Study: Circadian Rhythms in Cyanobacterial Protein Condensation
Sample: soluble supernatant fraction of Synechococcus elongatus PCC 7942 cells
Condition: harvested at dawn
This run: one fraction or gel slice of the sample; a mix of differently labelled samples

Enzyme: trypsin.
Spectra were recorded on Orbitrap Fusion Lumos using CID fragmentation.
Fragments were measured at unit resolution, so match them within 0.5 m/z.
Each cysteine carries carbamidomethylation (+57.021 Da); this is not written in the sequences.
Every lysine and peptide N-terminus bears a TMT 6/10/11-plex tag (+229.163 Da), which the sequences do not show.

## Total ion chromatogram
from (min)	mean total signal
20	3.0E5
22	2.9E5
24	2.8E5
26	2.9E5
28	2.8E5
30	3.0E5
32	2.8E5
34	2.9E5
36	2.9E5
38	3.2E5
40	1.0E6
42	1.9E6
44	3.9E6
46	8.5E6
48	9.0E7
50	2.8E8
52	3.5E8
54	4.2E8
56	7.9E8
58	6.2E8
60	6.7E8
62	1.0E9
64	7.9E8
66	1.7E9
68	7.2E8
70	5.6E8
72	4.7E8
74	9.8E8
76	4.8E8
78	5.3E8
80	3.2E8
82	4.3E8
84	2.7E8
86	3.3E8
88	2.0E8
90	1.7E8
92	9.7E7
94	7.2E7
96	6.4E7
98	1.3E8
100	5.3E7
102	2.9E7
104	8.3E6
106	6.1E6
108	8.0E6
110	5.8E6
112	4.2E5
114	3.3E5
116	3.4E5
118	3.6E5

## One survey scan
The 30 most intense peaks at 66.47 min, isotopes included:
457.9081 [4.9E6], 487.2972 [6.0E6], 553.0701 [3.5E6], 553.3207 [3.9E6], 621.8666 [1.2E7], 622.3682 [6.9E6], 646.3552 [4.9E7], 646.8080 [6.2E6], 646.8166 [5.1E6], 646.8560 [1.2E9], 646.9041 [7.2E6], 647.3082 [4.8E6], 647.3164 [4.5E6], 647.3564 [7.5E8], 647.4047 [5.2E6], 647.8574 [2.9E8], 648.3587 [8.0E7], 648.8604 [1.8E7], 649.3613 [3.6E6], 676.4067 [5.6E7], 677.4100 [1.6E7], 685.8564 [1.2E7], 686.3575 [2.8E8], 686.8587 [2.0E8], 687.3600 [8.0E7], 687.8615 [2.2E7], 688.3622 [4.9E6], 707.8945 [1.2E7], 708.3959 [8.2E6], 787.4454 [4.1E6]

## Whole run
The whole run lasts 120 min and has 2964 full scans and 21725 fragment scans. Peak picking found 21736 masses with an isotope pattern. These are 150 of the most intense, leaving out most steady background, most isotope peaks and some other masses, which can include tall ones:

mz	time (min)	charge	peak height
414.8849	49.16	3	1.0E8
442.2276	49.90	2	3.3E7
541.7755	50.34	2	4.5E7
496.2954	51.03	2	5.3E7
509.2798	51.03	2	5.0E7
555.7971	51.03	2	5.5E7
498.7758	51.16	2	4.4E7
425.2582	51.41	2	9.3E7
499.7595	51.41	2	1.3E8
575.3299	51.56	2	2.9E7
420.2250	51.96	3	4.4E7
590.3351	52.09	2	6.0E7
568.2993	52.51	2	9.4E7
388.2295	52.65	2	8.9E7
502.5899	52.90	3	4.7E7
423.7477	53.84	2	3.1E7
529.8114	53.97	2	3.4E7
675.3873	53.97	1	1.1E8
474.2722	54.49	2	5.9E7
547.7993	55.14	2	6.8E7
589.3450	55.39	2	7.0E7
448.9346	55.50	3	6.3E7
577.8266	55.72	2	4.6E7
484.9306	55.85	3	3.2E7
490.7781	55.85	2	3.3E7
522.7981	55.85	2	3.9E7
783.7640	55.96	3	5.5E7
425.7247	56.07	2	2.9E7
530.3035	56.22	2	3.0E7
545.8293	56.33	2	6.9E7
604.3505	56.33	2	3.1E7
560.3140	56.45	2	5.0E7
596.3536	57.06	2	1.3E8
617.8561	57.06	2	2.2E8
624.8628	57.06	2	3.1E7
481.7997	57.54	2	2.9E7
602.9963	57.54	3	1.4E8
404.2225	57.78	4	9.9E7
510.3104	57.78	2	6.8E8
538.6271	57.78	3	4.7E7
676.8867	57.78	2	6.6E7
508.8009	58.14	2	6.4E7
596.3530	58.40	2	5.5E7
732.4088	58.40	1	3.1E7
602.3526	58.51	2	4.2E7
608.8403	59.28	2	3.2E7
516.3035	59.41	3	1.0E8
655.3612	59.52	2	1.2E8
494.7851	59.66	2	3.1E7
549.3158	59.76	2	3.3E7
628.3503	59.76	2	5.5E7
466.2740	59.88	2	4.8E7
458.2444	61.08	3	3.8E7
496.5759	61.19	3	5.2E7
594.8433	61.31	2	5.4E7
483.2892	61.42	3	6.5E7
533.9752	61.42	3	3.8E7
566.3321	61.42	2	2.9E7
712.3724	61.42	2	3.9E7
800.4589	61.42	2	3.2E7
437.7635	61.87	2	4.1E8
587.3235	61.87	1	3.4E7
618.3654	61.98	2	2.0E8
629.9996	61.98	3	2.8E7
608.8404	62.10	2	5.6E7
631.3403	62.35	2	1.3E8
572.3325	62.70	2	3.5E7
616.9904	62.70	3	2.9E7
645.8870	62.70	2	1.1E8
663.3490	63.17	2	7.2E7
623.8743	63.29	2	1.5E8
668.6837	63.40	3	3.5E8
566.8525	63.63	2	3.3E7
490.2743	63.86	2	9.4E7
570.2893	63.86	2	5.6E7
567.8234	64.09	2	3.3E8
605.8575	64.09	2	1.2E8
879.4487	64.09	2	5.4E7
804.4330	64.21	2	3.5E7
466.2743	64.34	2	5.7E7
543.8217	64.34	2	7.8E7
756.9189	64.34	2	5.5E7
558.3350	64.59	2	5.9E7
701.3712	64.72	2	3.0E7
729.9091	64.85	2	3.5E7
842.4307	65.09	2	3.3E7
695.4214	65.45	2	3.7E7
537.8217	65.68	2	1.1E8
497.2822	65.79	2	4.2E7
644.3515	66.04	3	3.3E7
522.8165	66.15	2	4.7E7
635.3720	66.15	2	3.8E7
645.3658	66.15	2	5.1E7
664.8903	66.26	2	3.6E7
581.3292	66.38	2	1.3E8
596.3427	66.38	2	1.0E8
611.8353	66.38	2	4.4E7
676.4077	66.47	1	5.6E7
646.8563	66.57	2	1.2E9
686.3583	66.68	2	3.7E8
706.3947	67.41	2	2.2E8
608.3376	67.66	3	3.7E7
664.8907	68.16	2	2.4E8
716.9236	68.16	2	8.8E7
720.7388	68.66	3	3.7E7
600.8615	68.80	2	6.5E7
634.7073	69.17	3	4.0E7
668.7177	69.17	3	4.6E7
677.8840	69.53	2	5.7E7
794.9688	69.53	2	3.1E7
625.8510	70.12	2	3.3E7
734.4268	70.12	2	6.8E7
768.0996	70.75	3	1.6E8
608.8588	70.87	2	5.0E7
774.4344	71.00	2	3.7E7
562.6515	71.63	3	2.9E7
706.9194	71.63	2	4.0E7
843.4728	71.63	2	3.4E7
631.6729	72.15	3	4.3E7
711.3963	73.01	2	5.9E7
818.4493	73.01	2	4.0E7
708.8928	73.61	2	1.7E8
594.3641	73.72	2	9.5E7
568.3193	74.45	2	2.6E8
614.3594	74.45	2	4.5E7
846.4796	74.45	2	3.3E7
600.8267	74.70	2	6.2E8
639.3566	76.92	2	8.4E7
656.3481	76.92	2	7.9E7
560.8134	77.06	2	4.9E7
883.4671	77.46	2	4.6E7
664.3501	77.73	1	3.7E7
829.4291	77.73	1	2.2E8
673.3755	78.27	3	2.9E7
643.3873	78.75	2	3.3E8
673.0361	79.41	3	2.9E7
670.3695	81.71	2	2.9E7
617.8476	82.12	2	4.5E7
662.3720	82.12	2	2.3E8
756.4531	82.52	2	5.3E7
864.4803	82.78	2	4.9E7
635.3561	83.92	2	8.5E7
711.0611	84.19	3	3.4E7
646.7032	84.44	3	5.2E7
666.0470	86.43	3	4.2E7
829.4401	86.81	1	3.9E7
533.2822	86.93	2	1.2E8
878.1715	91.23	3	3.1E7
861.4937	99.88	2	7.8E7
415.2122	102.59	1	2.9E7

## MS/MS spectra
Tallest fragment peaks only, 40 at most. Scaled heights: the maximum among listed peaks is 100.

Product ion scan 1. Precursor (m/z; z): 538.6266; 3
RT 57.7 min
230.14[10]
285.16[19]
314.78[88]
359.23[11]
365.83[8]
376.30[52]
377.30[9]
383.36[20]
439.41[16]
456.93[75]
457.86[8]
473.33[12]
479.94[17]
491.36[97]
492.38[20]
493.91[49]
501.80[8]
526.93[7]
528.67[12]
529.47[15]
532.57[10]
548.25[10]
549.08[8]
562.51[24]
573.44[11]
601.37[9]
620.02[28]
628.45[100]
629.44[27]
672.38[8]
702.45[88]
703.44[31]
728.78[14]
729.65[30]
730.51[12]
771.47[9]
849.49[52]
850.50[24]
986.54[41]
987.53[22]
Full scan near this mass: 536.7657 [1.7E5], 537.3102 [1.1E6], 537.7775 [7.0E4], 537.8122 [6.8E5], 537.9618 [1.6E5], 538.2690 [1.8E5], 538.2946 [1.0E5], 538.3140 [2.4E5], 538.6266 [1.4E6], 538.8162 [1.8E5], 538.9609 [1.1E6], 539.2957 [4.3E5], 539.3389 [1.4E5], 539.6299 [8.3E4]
Candidate: ETLEFHHDK (confidence 99%)
Interpreted peaks:
- 376.30: y1
- 491.36: y2
- 628.45: y3
- 314.78: y3++
- 383.36: y4++
- 456.93: y5++
- 359.23: b1
- 573.44: b3
- 702.45: b4
- 849.49: b5
- 986.54: b6
- 493.91: b6++
- 562.51: b7++
- 620.02: b8++
- 473.33: y2-H2O
- 377.30: y1 iso1
- 492.38: y2 iso1
- 629.44: y3 iso1
- 703.44: b4 iso1
- 850.50: b5 iso1
- 987.53: b6 iso1

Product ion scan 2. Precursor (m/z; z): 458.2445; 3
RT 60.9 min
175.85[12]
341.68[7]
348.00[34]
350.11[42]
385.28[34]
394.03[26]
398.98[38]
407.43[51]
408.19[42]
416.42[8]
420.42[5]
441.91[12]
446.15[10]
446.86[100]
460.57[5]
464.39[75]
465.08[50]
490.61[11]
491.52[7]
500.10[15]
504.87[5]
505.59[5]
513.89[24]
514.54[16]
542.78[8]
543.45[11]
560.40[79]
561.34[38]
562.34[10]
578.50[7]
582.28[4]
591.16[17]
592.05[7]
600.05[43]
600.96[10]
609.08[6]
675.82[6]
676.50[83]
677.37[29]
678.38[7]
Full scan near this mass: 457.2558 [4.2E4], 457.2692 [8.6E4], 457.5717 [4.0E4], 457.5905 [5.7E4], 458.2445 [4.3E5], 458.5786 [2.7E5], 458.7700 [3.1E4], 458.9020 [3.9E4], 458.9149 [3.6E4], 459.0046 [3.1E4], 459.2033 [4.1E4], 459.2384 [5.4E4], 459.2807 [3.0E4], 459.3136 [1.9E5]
Candidate: FLADHNVGDR (confidence 99%)
Interpreted peaks:
- 446.15: y4
- 560.40: y5
- 676.50: b4
- 407.43: b5++
- 464.39: b6++
- 513.89: b7++
- 542.78: b8++
- 600.05: b9++
- 543.45: b3-H2O
- 504.87: b7-H2O++
- 591.16: b9-H2O++
- 490.61: b2 or y9-NH3++
- 561.34: y5 iso1
- 677.37: b4 iso1

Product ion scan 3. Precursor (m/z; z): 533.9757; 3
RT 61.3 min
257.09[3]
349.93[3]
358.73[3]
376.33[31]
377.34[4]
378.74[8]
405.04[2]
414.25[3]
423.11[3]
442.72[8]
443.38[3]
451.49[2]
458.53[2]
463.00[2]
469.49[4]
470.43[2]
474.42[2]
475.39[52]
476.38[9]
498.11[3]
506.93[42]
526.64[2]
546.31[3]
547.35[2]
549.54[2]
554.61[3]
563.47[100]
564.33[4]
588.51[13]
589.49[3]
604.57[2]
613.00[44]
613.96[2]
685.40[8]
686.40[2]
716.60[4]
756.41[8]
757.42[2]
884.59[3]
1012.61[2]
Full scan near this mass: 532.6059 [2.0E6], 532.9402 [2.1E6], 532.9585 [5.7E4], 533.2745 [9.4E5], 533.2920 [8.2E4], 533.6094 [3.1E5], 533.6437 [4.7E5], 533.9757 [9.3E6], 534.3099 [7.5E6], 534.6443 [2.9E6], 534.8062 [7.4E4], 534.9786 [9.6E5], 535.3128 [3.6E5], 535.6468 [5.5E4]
Candidate: NDPEAQQLVK (confidence 99%)
Interpreted peaks:
- 376.33: y1
- 475.39: y2
- 588.51: y3
- 716.60: y4
- 358.73: y4++
- 423.11: y5++
- 685.40: b4
- 756.41: b5
- 378.74: b5++
- 884.59: b6
- 442.72: b6++
- 1012.61: b7
- 506.93: b7++
- 563.47: b8++
- 613.00: b9++
- 377.34: y1 iso1
- 476.38: y2 iso1
- 589.49: y3 iso1
- 686.40: b4 iso1
- 757.42: b5 iso1

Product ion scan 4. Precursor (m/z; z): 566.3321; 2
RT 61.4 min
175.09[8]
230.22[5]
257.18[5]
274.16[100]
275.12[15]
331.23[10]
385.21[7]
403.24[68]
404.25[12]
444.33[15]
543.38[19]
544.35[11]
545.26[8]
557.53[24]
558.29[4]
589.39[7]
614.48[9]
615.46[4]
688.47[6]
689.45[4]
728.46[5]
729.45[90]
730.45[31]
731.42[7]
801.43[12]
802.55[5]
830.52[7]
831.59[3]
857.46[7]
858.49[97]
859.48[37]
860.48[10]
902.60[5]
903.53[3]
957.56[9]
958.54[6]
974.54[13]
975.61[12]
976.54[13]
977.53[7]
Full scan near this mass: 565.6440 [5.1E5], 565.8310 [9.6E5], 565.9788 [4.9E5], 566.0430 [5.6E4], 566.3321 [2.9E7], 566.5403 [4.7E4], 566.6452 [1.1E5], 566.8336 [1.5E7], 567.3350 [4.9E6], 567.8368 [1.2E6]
Candidate: TLVADEVR (confidence 99%)
Interpreted peaks:
- 175.09: y1
- 274.16: y2
- 403.24: y3
- 589.39: y5
- 688.47: y6
- 801.43: y7
- 331.23: b1
- 444.33: b2
- 543.38: b3
- 614.48: b4
- 729.45: b5
- 858.49: b6
- 957.56: b7
- 257.18: y2-NH3
- 385.21: y3-H2O
- 830.52: a6
- 557.53: precursor-H2O++
- 404.25: y3 iso1
- 615.46: b4 iso1
- 730.45: b5 iso1
- 802.55: y7 iso1
- 859.48: b6 iso1
- 958.54: b7 iso1

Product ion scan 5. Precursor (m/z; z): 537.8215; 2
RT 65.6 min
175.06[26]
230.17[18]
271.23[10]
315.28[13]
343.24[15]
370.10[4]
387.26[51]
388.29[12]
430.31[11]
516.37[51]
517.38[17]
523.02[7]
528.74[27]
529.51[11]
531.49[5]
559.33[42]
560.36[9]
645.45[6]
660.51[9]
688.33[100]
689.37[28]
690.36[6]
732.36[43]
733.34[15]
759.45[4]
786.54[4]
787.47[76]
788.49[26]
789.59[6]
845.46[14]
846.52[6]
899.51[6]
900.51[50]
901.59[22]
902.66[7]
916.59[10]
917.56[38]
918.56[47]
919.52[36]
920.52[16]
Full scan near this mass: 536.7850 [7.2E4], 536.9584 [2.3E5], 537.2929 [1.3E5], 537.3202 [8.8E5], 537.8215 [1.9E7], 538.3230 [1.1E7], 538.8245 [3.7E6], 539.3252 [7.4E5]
Candidate: LSEEVLR (confidence 99%)
Interpreted peaks:
- 175.06: y1
- 387.26: y3
- 516.37: y4
- 645.45: y5
- 732.36: y6
- 343.24: b1
- 430.31: b2
- 559.33: b3
- 688.33: b4
- 787.47: b5
- 900.51: b6
- 271.23: y2-NH3
- 370.10: y3-NH3
- 315.28: a1
- 531.49: a3
- 759.45: a5
- 528.74: precursor-H2O++
- 388.29: y3 iso1
- 517.38: y4 iso1
- 560.36: b3 iso1
- 689.37: b4 iso1
- 733.34: y6 iso1
- 788.49: b5 iso1
- 901.59: b6 iso1

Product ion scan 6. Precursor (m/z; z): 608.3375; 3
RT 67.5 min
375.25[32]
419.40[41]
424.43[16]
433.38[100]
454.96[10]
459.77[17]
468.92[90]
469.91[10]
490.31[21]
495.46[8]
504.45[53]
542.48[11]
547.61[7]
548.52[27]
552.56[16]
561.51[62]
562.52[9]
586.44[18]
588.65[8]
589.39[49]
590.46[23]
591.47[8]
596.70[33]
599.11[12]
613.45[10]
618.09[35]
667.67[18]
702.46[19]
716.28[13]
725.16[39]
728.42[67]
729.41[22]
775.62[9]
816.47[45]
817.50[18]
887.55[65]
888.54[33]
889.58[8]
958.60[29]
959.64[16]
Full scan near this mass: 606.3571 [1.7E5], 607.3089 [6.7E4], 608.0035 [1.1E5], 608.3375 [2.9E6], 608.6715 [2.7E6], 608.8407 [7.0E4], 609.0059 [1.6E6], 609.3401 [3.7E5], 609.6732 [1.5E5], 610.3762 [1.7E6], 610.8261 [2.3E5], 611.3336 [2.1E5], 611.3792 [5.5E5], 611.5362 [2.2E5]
Candidate: QAIADHAANLVDTVR (confidence 99%)
Interpreted peaks:
- 375.25: y3
- 490.31: y4
- 589.39: y5
- 702.46: y6
- 816.47: y7
- 887.55: y8
- 958.60: y9
- 548.52: y10++
- 542.48: b3
- 613.45: b4
- 728.42: b5
- 433.38: b6++
- 468.92: b7++
- 504.45: b8++
- 561.51: b9++
- 618.09: b10++
- 667.67: b11++
- 725.16: b12++
- 775.62: b13++
- 495.46: b8-H2O++
- 552.56: b9-H2O++
- 459.77: b7-H2O++ or y13-H2O+++
- 590.46: y5 iso1
- 729.41: b5 iso1
- 817.50: y7 iso1
- 888.54: y8 iso1
- 959.64: y9 iso1

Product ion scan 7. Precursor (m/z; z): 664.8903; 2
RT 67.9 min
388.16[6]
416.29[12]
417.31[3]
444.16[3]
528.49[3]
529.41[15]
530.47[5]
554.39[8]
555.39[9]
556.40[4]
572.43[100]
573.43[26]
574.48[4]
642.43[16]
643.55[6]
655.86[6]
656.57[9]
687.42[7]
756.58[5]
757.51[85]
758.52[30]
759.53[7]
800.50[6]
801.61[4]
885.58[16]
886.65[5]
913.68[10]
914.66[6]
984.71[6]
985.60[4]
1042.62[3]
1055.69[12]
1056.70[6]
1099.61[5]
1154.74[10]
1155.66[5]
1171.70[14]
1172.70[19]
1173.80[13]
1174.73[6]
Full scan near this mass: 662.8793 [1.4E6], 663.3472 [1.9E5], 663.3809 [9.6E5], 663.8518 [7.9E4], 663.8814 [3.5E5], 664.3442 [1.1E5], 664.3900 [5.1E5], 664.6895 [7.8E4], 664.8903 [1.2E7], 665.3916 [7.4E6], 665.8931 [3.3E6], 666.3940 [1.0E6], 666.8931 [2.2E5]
Candidate: GELIDQVAVR (confidence 99%)
Interpreted peaks:
- 572.43: y5
- 687.42: y6
- 800.50: y7
- 913.68: y8
- 1042.62: y9
- 416.29: b2
- 529.41: b3
- 642.43: b4
- 757.51: b5
- 885.58: b6
- 984.71: b7
- 1055.69: b8
- 1154.74: b9
- 554.39: y5-H2O
- 555.39: y5-NH3
- 655.86: precursor-H2O++
- 417.31: b2 iso1
- 530.47: b3 iso1
- 556.40: y5-NH3 iso1
- 573.43: y5 iso1
- 643.55: b4 iso1
- 758.52: b5 iso1
- 801.61: y7 iso1
- 886.65: b6 iso1
- 914.66: y8 iso1
- 985.60: b7 iso1
- 1056.70: b8 iso1
- 1155.66: b9 iso1

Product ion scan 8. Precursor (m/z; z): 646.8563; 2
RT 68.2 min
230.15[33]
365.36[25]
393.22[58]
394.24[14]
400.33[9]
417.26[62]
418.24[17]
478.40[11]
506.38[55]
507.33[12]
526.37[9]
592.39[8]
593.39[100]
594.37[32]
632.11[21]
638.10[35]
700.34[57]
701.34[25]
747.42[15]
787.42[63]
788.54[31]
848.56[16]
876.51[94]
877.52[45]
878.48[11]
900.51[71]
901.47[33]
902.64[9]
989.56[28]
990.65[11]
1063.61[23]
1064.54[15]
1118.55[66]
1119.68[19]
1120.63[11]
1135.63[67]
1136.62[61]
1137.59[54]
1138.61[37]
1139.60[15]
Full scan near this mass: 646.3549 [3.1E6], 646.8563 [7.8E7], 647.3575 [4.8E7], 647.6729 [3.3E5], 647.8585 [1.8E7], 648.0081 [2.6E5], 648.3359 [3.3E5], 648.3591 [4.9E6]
Candidate: YLSPGELER (confidence 99%)
Interpreted peaks:
- 417.26: y3
- 700.34: y6
- 787.42: y7
- 900.51: y8
- 393.22: b1
- 506.38: b2
- 593.39: b3
- 747.42: b5
- 876.51: b6
- 989.56: b7
- 1118.55: b8
- 400.33: y3-NH3
- 365.36: a1
- 478.40: a2
- 638.10: precursor-H2O++
- 418.24: y3 iso1
- 507.33: b2 iso1
- 594.37: b3 iso1
- 701.34: y6 iso1
- 788.54: y7 iso1
- 877.52: b6 iso1
- 901.47: y8 iso1
- 990.65: b7 iso1
- 1119.68: b8 iso1

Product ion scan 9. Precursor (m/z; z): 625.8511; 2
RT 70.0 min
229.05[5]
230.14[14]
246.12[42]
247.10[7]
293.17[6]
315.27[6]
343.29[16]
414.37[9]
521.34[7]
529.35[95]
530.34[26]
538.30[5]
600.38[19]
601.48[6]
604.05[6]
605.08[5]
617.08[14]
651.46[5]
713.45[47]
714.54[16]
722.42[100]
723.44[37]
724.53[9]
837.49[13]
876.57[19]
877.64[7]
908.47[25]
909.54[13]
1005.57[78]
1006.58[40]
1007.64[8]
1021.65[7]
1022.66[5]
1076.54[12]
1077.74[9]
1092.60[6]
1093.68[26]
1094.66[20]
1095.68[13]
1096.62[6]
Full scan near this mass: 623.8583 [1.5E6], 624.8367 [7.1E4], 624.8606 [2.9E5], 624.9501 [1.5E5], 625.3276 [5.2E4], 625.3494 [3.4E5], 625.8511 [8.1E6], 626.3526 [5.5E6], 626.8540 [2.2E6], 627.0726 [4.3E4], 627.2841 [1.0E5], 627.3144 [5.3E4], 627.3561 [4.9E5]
Candidate: LADAIYEAR (confidence 99%)
Interpreted peaks:
- 246.12: y2
- 538.30: y4
- 651.46: y5
- 722.42: y6
- 837.49: y7
- 908.47: y8
- 343.29: b1
- 414.37: b2
- 529.35: b3
- 600.38: b4
- 713.45: b5
- 876.57: b6
- 1005.57: b7
- 1076.54: b8
- 521.34: y4-NH3
- 315.27: a1
- 617.08: precursor-H2O++
- 530.34: b3 iso1
- 601.48: b4 iso1
- 714.54: b5 iso1
- 723.44: y6 iso1
- 877.64: b6 iso1
- 909.54: y8 iso1
- 1006.58: b7 iso1

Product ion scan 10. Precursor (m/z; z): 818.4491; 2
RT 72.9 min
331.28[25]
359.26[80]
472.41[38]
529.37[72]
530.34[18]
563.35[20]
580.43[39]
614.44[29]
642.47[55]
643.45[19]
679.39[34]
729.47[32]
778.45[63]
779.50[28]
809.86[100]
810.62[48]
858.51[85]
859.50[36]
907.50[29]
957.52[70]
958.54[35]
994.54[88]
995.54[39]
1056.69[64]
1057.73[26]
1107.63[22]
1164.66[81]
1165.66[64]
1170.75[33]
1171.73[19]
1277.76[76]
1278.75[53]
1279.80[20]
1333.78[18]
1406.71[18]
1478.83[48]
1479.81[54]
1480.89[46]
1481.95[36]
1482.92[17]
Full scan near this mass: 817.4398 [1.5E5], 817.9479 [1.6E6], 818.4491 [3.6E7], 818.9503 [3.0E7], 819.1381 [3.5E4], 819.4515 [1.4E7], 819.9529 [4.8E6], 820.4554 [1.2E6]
Candidate: ELGLSEVVNYQR (confidence 99%)
Interpreted peaks:
- 580.43: y4
- 679.39: y5
- 778.45: y6
- 907.50: y7
- 994.54: y8
- 1107.63: y9
- 1164.66: y10
- 1277.76: y11
- 359.26: b1
- 472.41: b2
- 529.37: b3
- 642.47: b4
- 729.47: b5
- 858.51: b6
- 957.52: b7
- 1056.69: b8
- 1170.75: b9
- 1333.78: b10
- 563.35: y4-NH3
- 331.28: a1
- 614.44: a4
- 809.86: precursor-H2O++
- 530.34: b3 iso1
- 643.45: b4 iso1
- 779.50: y6 iso1
- 859.50: b6 iso1
- 958.54: b7 iso1
- 995.54: y8 iso1
- 1057.73: b8 iso1
- 1165.66: y10 iso1
- 1171.73: b9 iso1
- 1278.75: y11 iso1

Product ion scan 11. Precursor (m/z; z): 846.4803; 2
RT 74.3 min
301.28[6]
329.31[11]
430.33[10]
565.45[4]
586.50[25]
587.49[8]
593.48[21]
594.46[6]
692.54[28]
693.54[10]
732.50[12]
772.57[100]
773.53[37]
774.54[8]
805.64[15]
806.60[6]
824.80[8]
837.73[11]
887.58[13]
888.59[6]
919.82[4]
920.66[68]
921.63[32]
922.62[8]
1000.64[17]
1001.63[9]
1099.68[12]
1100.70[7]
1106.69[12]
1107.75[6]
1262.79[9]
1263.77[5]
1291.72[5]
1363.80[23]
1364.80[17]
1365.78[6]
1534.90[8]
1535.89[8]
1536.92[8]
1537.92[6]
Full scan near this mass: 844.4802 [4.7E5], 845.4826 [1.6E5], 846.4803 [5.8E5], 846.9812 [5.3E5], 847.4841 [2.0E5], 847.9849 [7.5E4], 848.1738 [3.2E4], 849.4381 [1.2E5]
Candidate: VTYVIDGEGQIIR (confidence 99%)
Interpreted peaks:
- 586.50: y5
- 772.57: y7
- 887.58: y8
- 1000.64: y9
- 1099.68: y10
- 1262.79: y11
- 1363.80: y12
- 329.31: b1
- 430.33: b2
- 593.48: b3
- 692.54: b4
- 805.64: b5
- 920.66: b6
- 1106.69: b8
- 1291.72: b10
- 301.28: a1
- 565.45: a3
- 837.73: precursor-H2O++
- 587.49: y5 iso1
- 594.46: b3 iso1
- 693.54: b4 iso1
- 773.53: y7 iso1
- 806.60: b5 iso1
- 888.59: y8 iso1
- 921.63: b6 iso1
- 1001.63: y9 iso1
- 1100.70: y10 iso1
- 1107.75: b8 iso1
- 1364.80: y12 iso1

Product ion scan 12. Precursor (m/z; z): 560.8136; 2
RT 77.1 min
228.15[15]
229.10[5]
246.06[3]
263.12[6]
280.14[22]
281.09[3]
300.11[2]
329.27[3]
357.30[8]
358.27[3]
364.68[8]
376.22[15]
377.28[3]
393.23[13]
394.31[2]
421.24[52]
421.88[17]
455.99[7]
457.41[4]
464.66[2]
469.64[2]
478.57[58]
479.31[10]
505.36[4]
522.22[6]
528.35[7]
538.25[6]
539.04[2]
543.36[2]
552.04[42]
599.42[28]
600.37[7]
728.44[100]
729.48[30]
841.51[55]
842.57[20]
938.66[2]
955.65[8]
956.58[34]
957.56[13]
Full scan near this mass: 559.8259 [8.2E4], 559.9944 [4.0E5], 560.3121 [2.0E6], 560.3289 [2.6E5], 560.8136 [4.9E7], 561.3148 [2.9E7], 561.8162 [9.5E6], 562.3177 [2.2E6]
Candidate: VQAAELNF (confidence 99%)
Interpreted peaks:
- 280.14: y2
- 393.23: y3
- 522.22: y4
- 329.27: b1
- 457.41: b2
- 528.35: b3
- 599.42: b4
- 728.44: b5
- 841.51: b6
- 955.65: b7
- 263.12: y2-NH3
- 376.22: y3-NH3
- 938.66: b7-NH3
- 552.04: precursor-H2O++
- 377.28: y3-NH3 iso1
- 394.31: y3 iso1
- 600.37: b4 iso1
- 729.48: b5 iso1
- 842.57: b6 iso1

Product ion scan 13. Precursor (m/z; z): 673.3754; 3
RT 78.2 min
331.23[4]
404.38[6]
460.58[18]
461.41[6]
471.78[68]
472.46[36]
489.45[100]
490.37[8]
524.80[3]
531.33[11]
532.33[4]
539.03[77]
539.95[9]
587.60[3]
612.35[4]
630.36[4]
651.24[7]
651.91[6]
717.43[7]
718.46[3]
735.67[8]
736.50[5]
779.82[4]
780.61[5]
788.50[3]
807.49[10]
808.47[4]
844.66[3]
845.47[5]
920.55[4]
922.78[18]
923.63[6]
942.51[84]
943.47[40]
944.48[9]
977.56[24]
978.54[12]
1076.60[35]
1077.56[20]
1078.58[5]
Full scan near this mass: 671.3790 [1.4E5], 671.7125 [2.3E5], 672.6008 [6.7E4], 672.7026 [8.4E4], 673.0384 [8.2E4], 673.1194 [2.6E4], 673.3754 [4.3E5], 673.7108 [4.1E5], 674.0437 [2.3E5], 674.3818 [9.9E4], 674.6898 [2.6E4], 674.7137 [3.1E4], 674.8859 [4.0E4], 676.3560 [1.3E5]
Candidate: ETYLALGVPGASVAEGVR (confidence 99%)
Interpreted peaks:
- 531.33: y5
- 630.36: y6
- 717.43: y7
- 788.50: y8
- 845.47: y9
- 942.51: y10
- 471.78: y10++
- 807.49: b5
- 920.55: b6
- 977.56: b7
- 489.45: b7++
- 1076.60: b8
- 539.03: b8++
- 587.60: b9++
- 844.66: b15++
- 922.78: b17++
- 612.35: y6-H2O
- 735.67: b13-H2O++
- 532.33: y5 iso1
- 808.47: b5 iso1
- 943.47: y10 iso1
- 978.54: b7 iso1
- 1077.56: b8 iso1

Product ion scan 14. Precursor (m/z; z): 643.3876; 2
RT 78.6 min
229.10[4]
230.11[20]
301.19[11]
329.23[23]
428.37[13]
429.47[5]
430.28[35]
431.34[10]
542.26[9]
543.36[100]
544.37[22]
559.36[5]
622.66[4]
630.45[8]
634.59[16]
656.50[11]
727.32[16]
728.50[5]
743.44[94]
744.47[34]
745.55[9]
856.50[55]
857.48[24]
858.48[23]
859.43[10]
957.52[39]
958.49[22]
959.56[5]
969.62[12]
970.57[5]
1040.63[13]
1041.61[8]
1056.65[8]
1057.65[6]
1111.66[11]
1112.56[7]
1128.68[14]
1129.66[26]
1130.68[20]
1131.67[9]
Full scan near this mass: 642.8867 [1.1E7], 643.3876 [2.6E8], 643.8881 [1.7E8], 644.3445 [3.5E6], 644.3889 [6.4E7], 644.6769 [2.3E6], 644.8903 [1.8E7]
Candidate: VVDLAELAAR (confidence 99%)
Interpreted peaks:
- 430.28: y4
- 559.36: y5
- 630.45: y6
- 743.44: y7
- 858.48: y8
- 957.52: y9
- 329.23: b1
- 428.37: b2
- 543.36: b3
- 656.50: b4
- 727.32: b5
- 856.50: b6
- 969.62: b7
- 1040.63: b8
- 1111.66: b9
- 229.10: y2-NH3
- 542.26: y5-NH3
- 301.19: a1
- 634.59: precursor-H2O++
- 429.47: b2 iso1
- 431.34: y4 iso1
- 544.37: b3 iso1
- 728.50: b5 iso1
- 744.47: y7 iso1
- 857.48: b6 iso1
- 859.43: y8 iso1
- 958.49: y9 iso1
- 970.57: b7 iso1
- 1041.61: b8 iso1
- 1112.56: b9 iso1

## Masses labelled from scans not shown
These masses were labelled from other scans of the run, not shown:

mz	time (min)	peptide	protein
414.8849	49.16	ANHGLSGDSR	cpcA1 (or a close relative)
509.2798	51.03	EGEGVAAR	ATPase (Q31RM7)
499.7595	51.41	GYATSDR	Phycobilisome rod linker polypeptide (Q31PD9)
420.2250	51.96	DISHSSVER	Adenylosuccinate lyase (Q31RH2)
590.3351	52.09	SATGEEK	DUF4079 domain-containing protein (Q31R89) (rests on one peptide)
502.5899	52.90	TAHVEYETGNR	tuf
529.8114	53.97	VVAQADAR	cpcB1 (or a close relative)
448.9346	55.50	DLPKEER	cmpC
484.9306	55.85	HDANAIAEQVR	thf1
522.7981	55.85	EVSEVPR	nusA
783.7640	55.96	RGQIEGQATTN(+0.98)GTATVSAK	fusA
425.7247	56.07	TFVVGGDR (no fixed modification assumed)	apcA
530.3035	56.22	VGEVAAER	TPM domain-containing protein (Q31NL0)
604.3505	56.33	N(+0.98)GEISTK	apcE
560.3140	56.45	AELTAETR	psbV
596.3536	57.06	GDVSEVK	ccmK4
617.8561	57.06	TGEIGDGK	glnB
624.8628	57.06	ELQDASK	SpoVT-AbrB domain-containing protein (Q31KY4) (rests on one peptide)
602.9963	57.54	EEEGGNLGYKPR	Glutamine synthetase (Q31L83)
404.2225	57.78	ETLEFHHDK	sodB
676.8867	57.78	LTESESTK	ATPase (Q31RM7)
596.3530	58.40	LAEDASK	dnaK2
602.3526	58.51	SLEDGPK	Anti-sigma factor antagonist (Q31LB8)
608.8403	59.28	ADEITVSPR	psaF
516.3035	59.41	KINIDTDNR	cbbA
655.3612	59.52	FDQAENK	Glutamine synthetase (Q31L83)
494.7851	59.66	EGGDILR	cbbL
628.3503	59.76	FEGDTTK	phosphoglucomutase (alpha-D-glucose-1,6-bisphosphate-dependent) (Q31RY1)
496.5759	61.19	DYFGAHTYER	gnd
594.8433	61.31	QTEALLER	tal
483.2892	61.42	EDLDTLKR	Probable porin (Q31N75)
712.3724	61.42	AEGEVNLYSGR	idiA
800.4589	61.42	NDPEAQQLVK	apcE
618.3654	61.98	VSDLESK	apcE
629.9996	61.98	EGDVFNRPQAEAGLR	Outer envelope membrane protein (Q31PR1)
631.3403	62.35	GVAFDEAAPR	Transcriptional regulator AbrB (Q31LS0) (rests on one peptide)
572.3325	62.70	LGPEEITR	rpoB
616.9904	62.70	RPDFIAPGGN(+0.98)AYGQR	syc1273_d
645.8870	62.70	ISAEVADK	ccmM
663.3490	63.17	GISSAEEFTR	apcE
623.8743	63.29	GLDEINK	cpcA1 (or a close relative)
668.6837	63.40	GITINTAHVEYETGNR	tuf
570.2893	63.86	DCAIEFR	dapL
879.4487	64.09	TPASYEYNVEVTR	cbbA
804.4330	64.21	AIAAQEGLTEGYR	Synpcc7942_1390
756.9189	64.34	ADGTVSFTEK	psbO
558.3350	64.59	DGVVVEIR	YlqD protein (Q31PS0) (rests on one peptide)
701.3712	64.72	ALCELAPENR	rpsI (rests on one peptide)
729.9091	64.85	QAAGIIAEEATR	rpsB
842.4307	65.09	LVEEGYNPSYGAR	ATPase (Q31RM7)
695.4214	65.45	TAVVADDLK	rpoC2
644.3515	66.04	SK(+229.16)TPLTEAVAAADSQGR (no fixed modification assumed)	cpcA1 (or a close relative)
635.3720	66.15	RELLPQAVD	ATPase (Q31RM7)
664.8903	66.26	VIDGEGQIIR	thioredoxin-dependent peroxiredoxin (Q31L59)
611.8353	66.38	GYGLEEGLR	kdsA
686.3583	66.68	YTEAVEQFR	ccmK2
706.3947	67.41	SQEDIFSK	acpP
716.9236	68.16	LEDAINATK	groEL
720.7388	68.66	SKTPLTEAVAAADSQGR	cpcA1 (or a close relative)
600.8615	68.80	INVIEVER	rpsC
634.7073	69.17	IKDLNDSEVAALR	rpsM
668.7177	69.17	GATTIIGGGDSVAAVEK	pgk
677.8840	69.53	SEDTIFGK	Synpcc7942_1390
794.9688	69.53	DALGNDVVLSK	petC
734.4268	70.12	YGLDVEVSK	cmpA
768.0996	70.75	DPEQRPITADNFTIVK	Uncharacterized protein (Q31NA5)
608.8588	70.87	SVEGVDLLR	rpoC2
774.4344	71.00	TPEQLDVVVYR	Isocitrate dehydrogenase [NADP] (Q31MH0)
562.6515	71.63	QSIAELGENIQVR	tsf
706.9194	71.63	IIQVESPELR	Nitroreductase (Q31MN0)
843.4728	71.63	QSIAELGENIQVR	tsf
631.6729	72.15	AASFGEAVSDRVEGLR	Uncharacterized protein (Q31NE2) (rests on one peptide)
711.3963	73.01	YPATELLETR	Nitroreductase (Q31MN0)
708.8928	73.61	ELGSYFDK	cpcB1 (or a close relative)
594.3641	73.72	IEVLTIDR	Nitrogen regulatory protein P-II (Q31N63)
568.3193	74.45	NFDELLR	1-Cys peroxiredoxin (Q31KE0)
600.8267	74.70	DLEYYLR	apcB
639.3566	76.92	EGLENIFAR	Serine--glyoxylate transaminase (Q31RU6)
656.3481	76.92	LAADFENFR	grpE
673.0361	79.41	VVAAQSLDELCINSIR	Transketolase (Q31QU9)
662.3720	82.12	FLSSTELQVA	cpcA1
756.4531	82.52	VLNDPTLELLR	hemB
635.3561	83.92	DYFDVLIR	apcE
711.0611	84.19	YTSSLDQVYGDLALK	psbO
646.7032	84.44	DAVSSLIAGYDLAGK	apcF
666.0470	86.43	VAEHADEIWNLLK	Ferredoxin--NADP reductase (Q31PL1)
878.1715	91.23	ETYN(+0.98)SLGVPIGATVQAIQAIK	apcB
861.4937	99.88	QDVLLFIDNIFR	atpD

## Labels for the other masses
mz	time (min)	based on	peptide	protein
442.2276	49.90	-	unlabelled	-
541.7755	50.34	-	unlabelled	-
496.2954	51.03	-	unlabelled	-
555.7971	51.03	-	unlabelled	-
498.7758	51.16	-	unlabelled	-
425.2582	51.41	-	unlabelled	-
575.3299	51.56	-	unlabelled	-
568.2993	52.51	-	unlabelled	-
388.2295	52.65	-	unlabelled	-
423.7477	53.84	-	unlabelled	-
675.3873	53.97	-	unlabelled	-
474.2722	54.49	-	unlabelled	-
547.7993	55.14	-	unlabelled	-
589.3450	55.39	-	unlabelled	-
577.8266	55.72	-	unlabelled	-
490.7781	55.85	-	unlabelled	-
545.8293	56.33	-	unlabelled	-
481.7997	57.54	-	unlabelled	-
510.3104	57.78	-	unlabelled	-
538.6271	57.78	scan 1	ETLEFHHDK	sodB
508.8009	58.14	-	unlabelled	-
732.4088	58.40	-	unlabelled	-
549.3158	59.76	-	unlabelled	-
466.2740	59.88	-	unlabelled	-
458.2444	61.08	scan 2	FLADHNVGDR	petC
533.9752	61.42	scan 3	NDPEAQQLVK	apcE
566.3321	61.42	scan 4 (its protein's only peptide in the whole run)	TLVADEVR	Transcriptional regulator, XRE family (Q31S60) (rests on one peptide)
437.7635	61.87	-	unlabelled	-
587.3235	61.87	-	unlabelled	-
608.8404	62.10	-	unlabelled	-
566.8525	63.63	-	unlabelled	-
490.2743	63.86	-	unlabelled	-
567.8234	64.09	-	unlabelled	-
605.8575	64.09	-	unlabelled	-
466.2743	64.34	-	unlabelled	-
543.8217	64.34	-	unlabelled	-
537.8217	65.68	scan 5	LSEEVLR	rpsF
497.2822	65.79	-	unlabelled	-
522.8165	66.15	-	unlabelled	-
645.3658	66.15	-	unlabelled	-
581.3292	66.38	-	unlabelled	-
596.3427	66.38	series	likely a PEG-type polymer or detergent, in a series 44.026 Da apart in neutral mass	-
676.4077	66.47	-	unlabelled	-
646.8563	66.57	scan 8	YLSPGELER	apcA
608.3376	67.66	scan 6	QAIADHAANLVDTVR	Dihydrolipoyl dehydrogenase (Q31NZ1)
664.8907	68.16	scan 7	GELIDQVAVR	Bacterial nucleoid protein Hbs (Q31KZ1)
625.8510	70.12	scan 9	LADAIYEAR	rpsB
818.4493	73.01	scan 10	ELGLSEVVNYQR	cmpC
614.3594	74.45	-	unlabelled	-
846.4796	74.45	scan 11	VTYVIDGEGQIIR	thioredoxin-dependent peroxiredoxin (Q31L59)
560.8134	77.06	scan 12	VQAAELNF	petA
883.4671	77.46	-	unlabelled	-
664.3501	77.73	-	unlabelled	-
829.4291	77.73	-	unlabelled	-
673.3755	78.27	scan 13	ETYLALGVPGASVAEGVR	cpcB1 (or a close relative)
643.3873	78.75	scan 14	VVDLAELAAR	gap2
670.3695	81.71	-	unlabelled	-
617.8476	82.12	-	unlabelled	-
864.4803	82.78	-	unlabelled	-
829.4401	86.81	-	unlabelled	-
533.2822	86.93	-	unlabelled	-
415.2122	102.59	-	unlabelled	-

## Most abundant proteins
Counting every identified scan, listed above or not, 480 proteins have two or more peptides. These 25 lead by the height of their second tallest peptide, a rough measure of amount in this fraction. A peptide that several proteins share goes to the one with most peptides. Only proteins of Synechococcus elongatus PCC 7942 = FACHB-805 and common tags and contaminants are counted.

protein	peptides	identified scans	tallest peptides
C-phycocyanin beta subunit (cpcB1, P06539)	18	130	3.3E8 1.7E8 3.4E7
C-phycocyanin alpha subunit (cpcA1, P13530)	16	103	2.3E8 1.5E8 1.0E8
Glutamine synthetase (Synpcc7942_2156, Q31L83)	11	52	1.4E8 1.2E8 5.5E6
Phycobiliprotein ApcE (apcE, P28035)	22	100	2.0E8 8.5E7 7.2E7
Fructose-1,6-bisphosphate aldolase (cbbA, Q8VW88)	6	25	1.0E8 5.4E7 2.7E6
ATPase (Synpcc7942_0260, Q31RM7)	15	54	6.6E7 5.0E7 3.8E7
Elongation factor Tu (tuf, P33171)	17	100	3.5E8 4.7E7 2.4E7
Bicarbonate transport ATP-binding protein CmpC (cmpC, Q55107)	10	30	6.3E7 4.0E7 2.2E7
Nitroreductase (Synpcc7942_1659, Q31MN0)	3	11	5.9E7 4.0E7 2.2E5
Transcription termination/antitermination protein NusA (nusA, Q31LL7)	6	24	4.4E7 3.9E7 2.6E7
DNA-directed RNA polymerase subunit beta' (rpoC2, Q31N15)	13	51	5.0E7 3.7E7 2.0E7
Uncharacterized HIT-like protein Synpcc7942_1390 (Synpcc7942_1390, P32084)	4	15	5.7E7 3.5E7 2.4E5
Carboxysome assembly protein CcmM (ccmM, Q03513)	14	52	1.1E8 3.4E7 7.0E6
Photosystem II extrinsic protein O (psbO, P11472)	9	41	5.5E7 3.4E7 3.2E6
Small ribosomal subunit protein uS2 (rpsB, Q31K59)	5	19	3.5E7 3.3E7 5.9E6
thioredoxin-dependent peroxiredoxin (Synpcc7942_2180, Q31L59)	4	18	3.6E7 3.3E7 1.8E6
Allophycocyanin beta chain (apcB, P06113)	9	90	6.2E8 3.1E7 1.7E7
Cytochrome b6-f complex iron-sulfur subunit (petC, Q31NV7)	7	31	3.8E7 3.1E7 4.3E6
Allophycocyanin alpha chain (apcA, P06112)	6	69	1.2E9 2.9E7 7.2E6
Transaldolase (tal, Q5N127)	3	19	5.4E7 2.8E7 9.3E6
Small ribosomal subunit protein bS6 (rpsF, Q31SC5)	3	10	1.1E8 2.8E7 6.1E5
Adenylosuccinate lyase (Synpcc7942_0315, Q31RH2)	5	20	4.4E7 2.6E7 1.2E6
Circadian clock oscillator protein KaiC (kaiC, Q79PF4)	7	22	2.6E7 2.5E7 5.0E6
Isocitrate dehydrogenase [NADP] (Synpcc7942_1719, Q31MH0)	6	16	3.7E7 2.4E7 8.5E6
Chaperonin GroEL (groEL, P22879)	10	39	8.8E7 2.3E7 3.7E6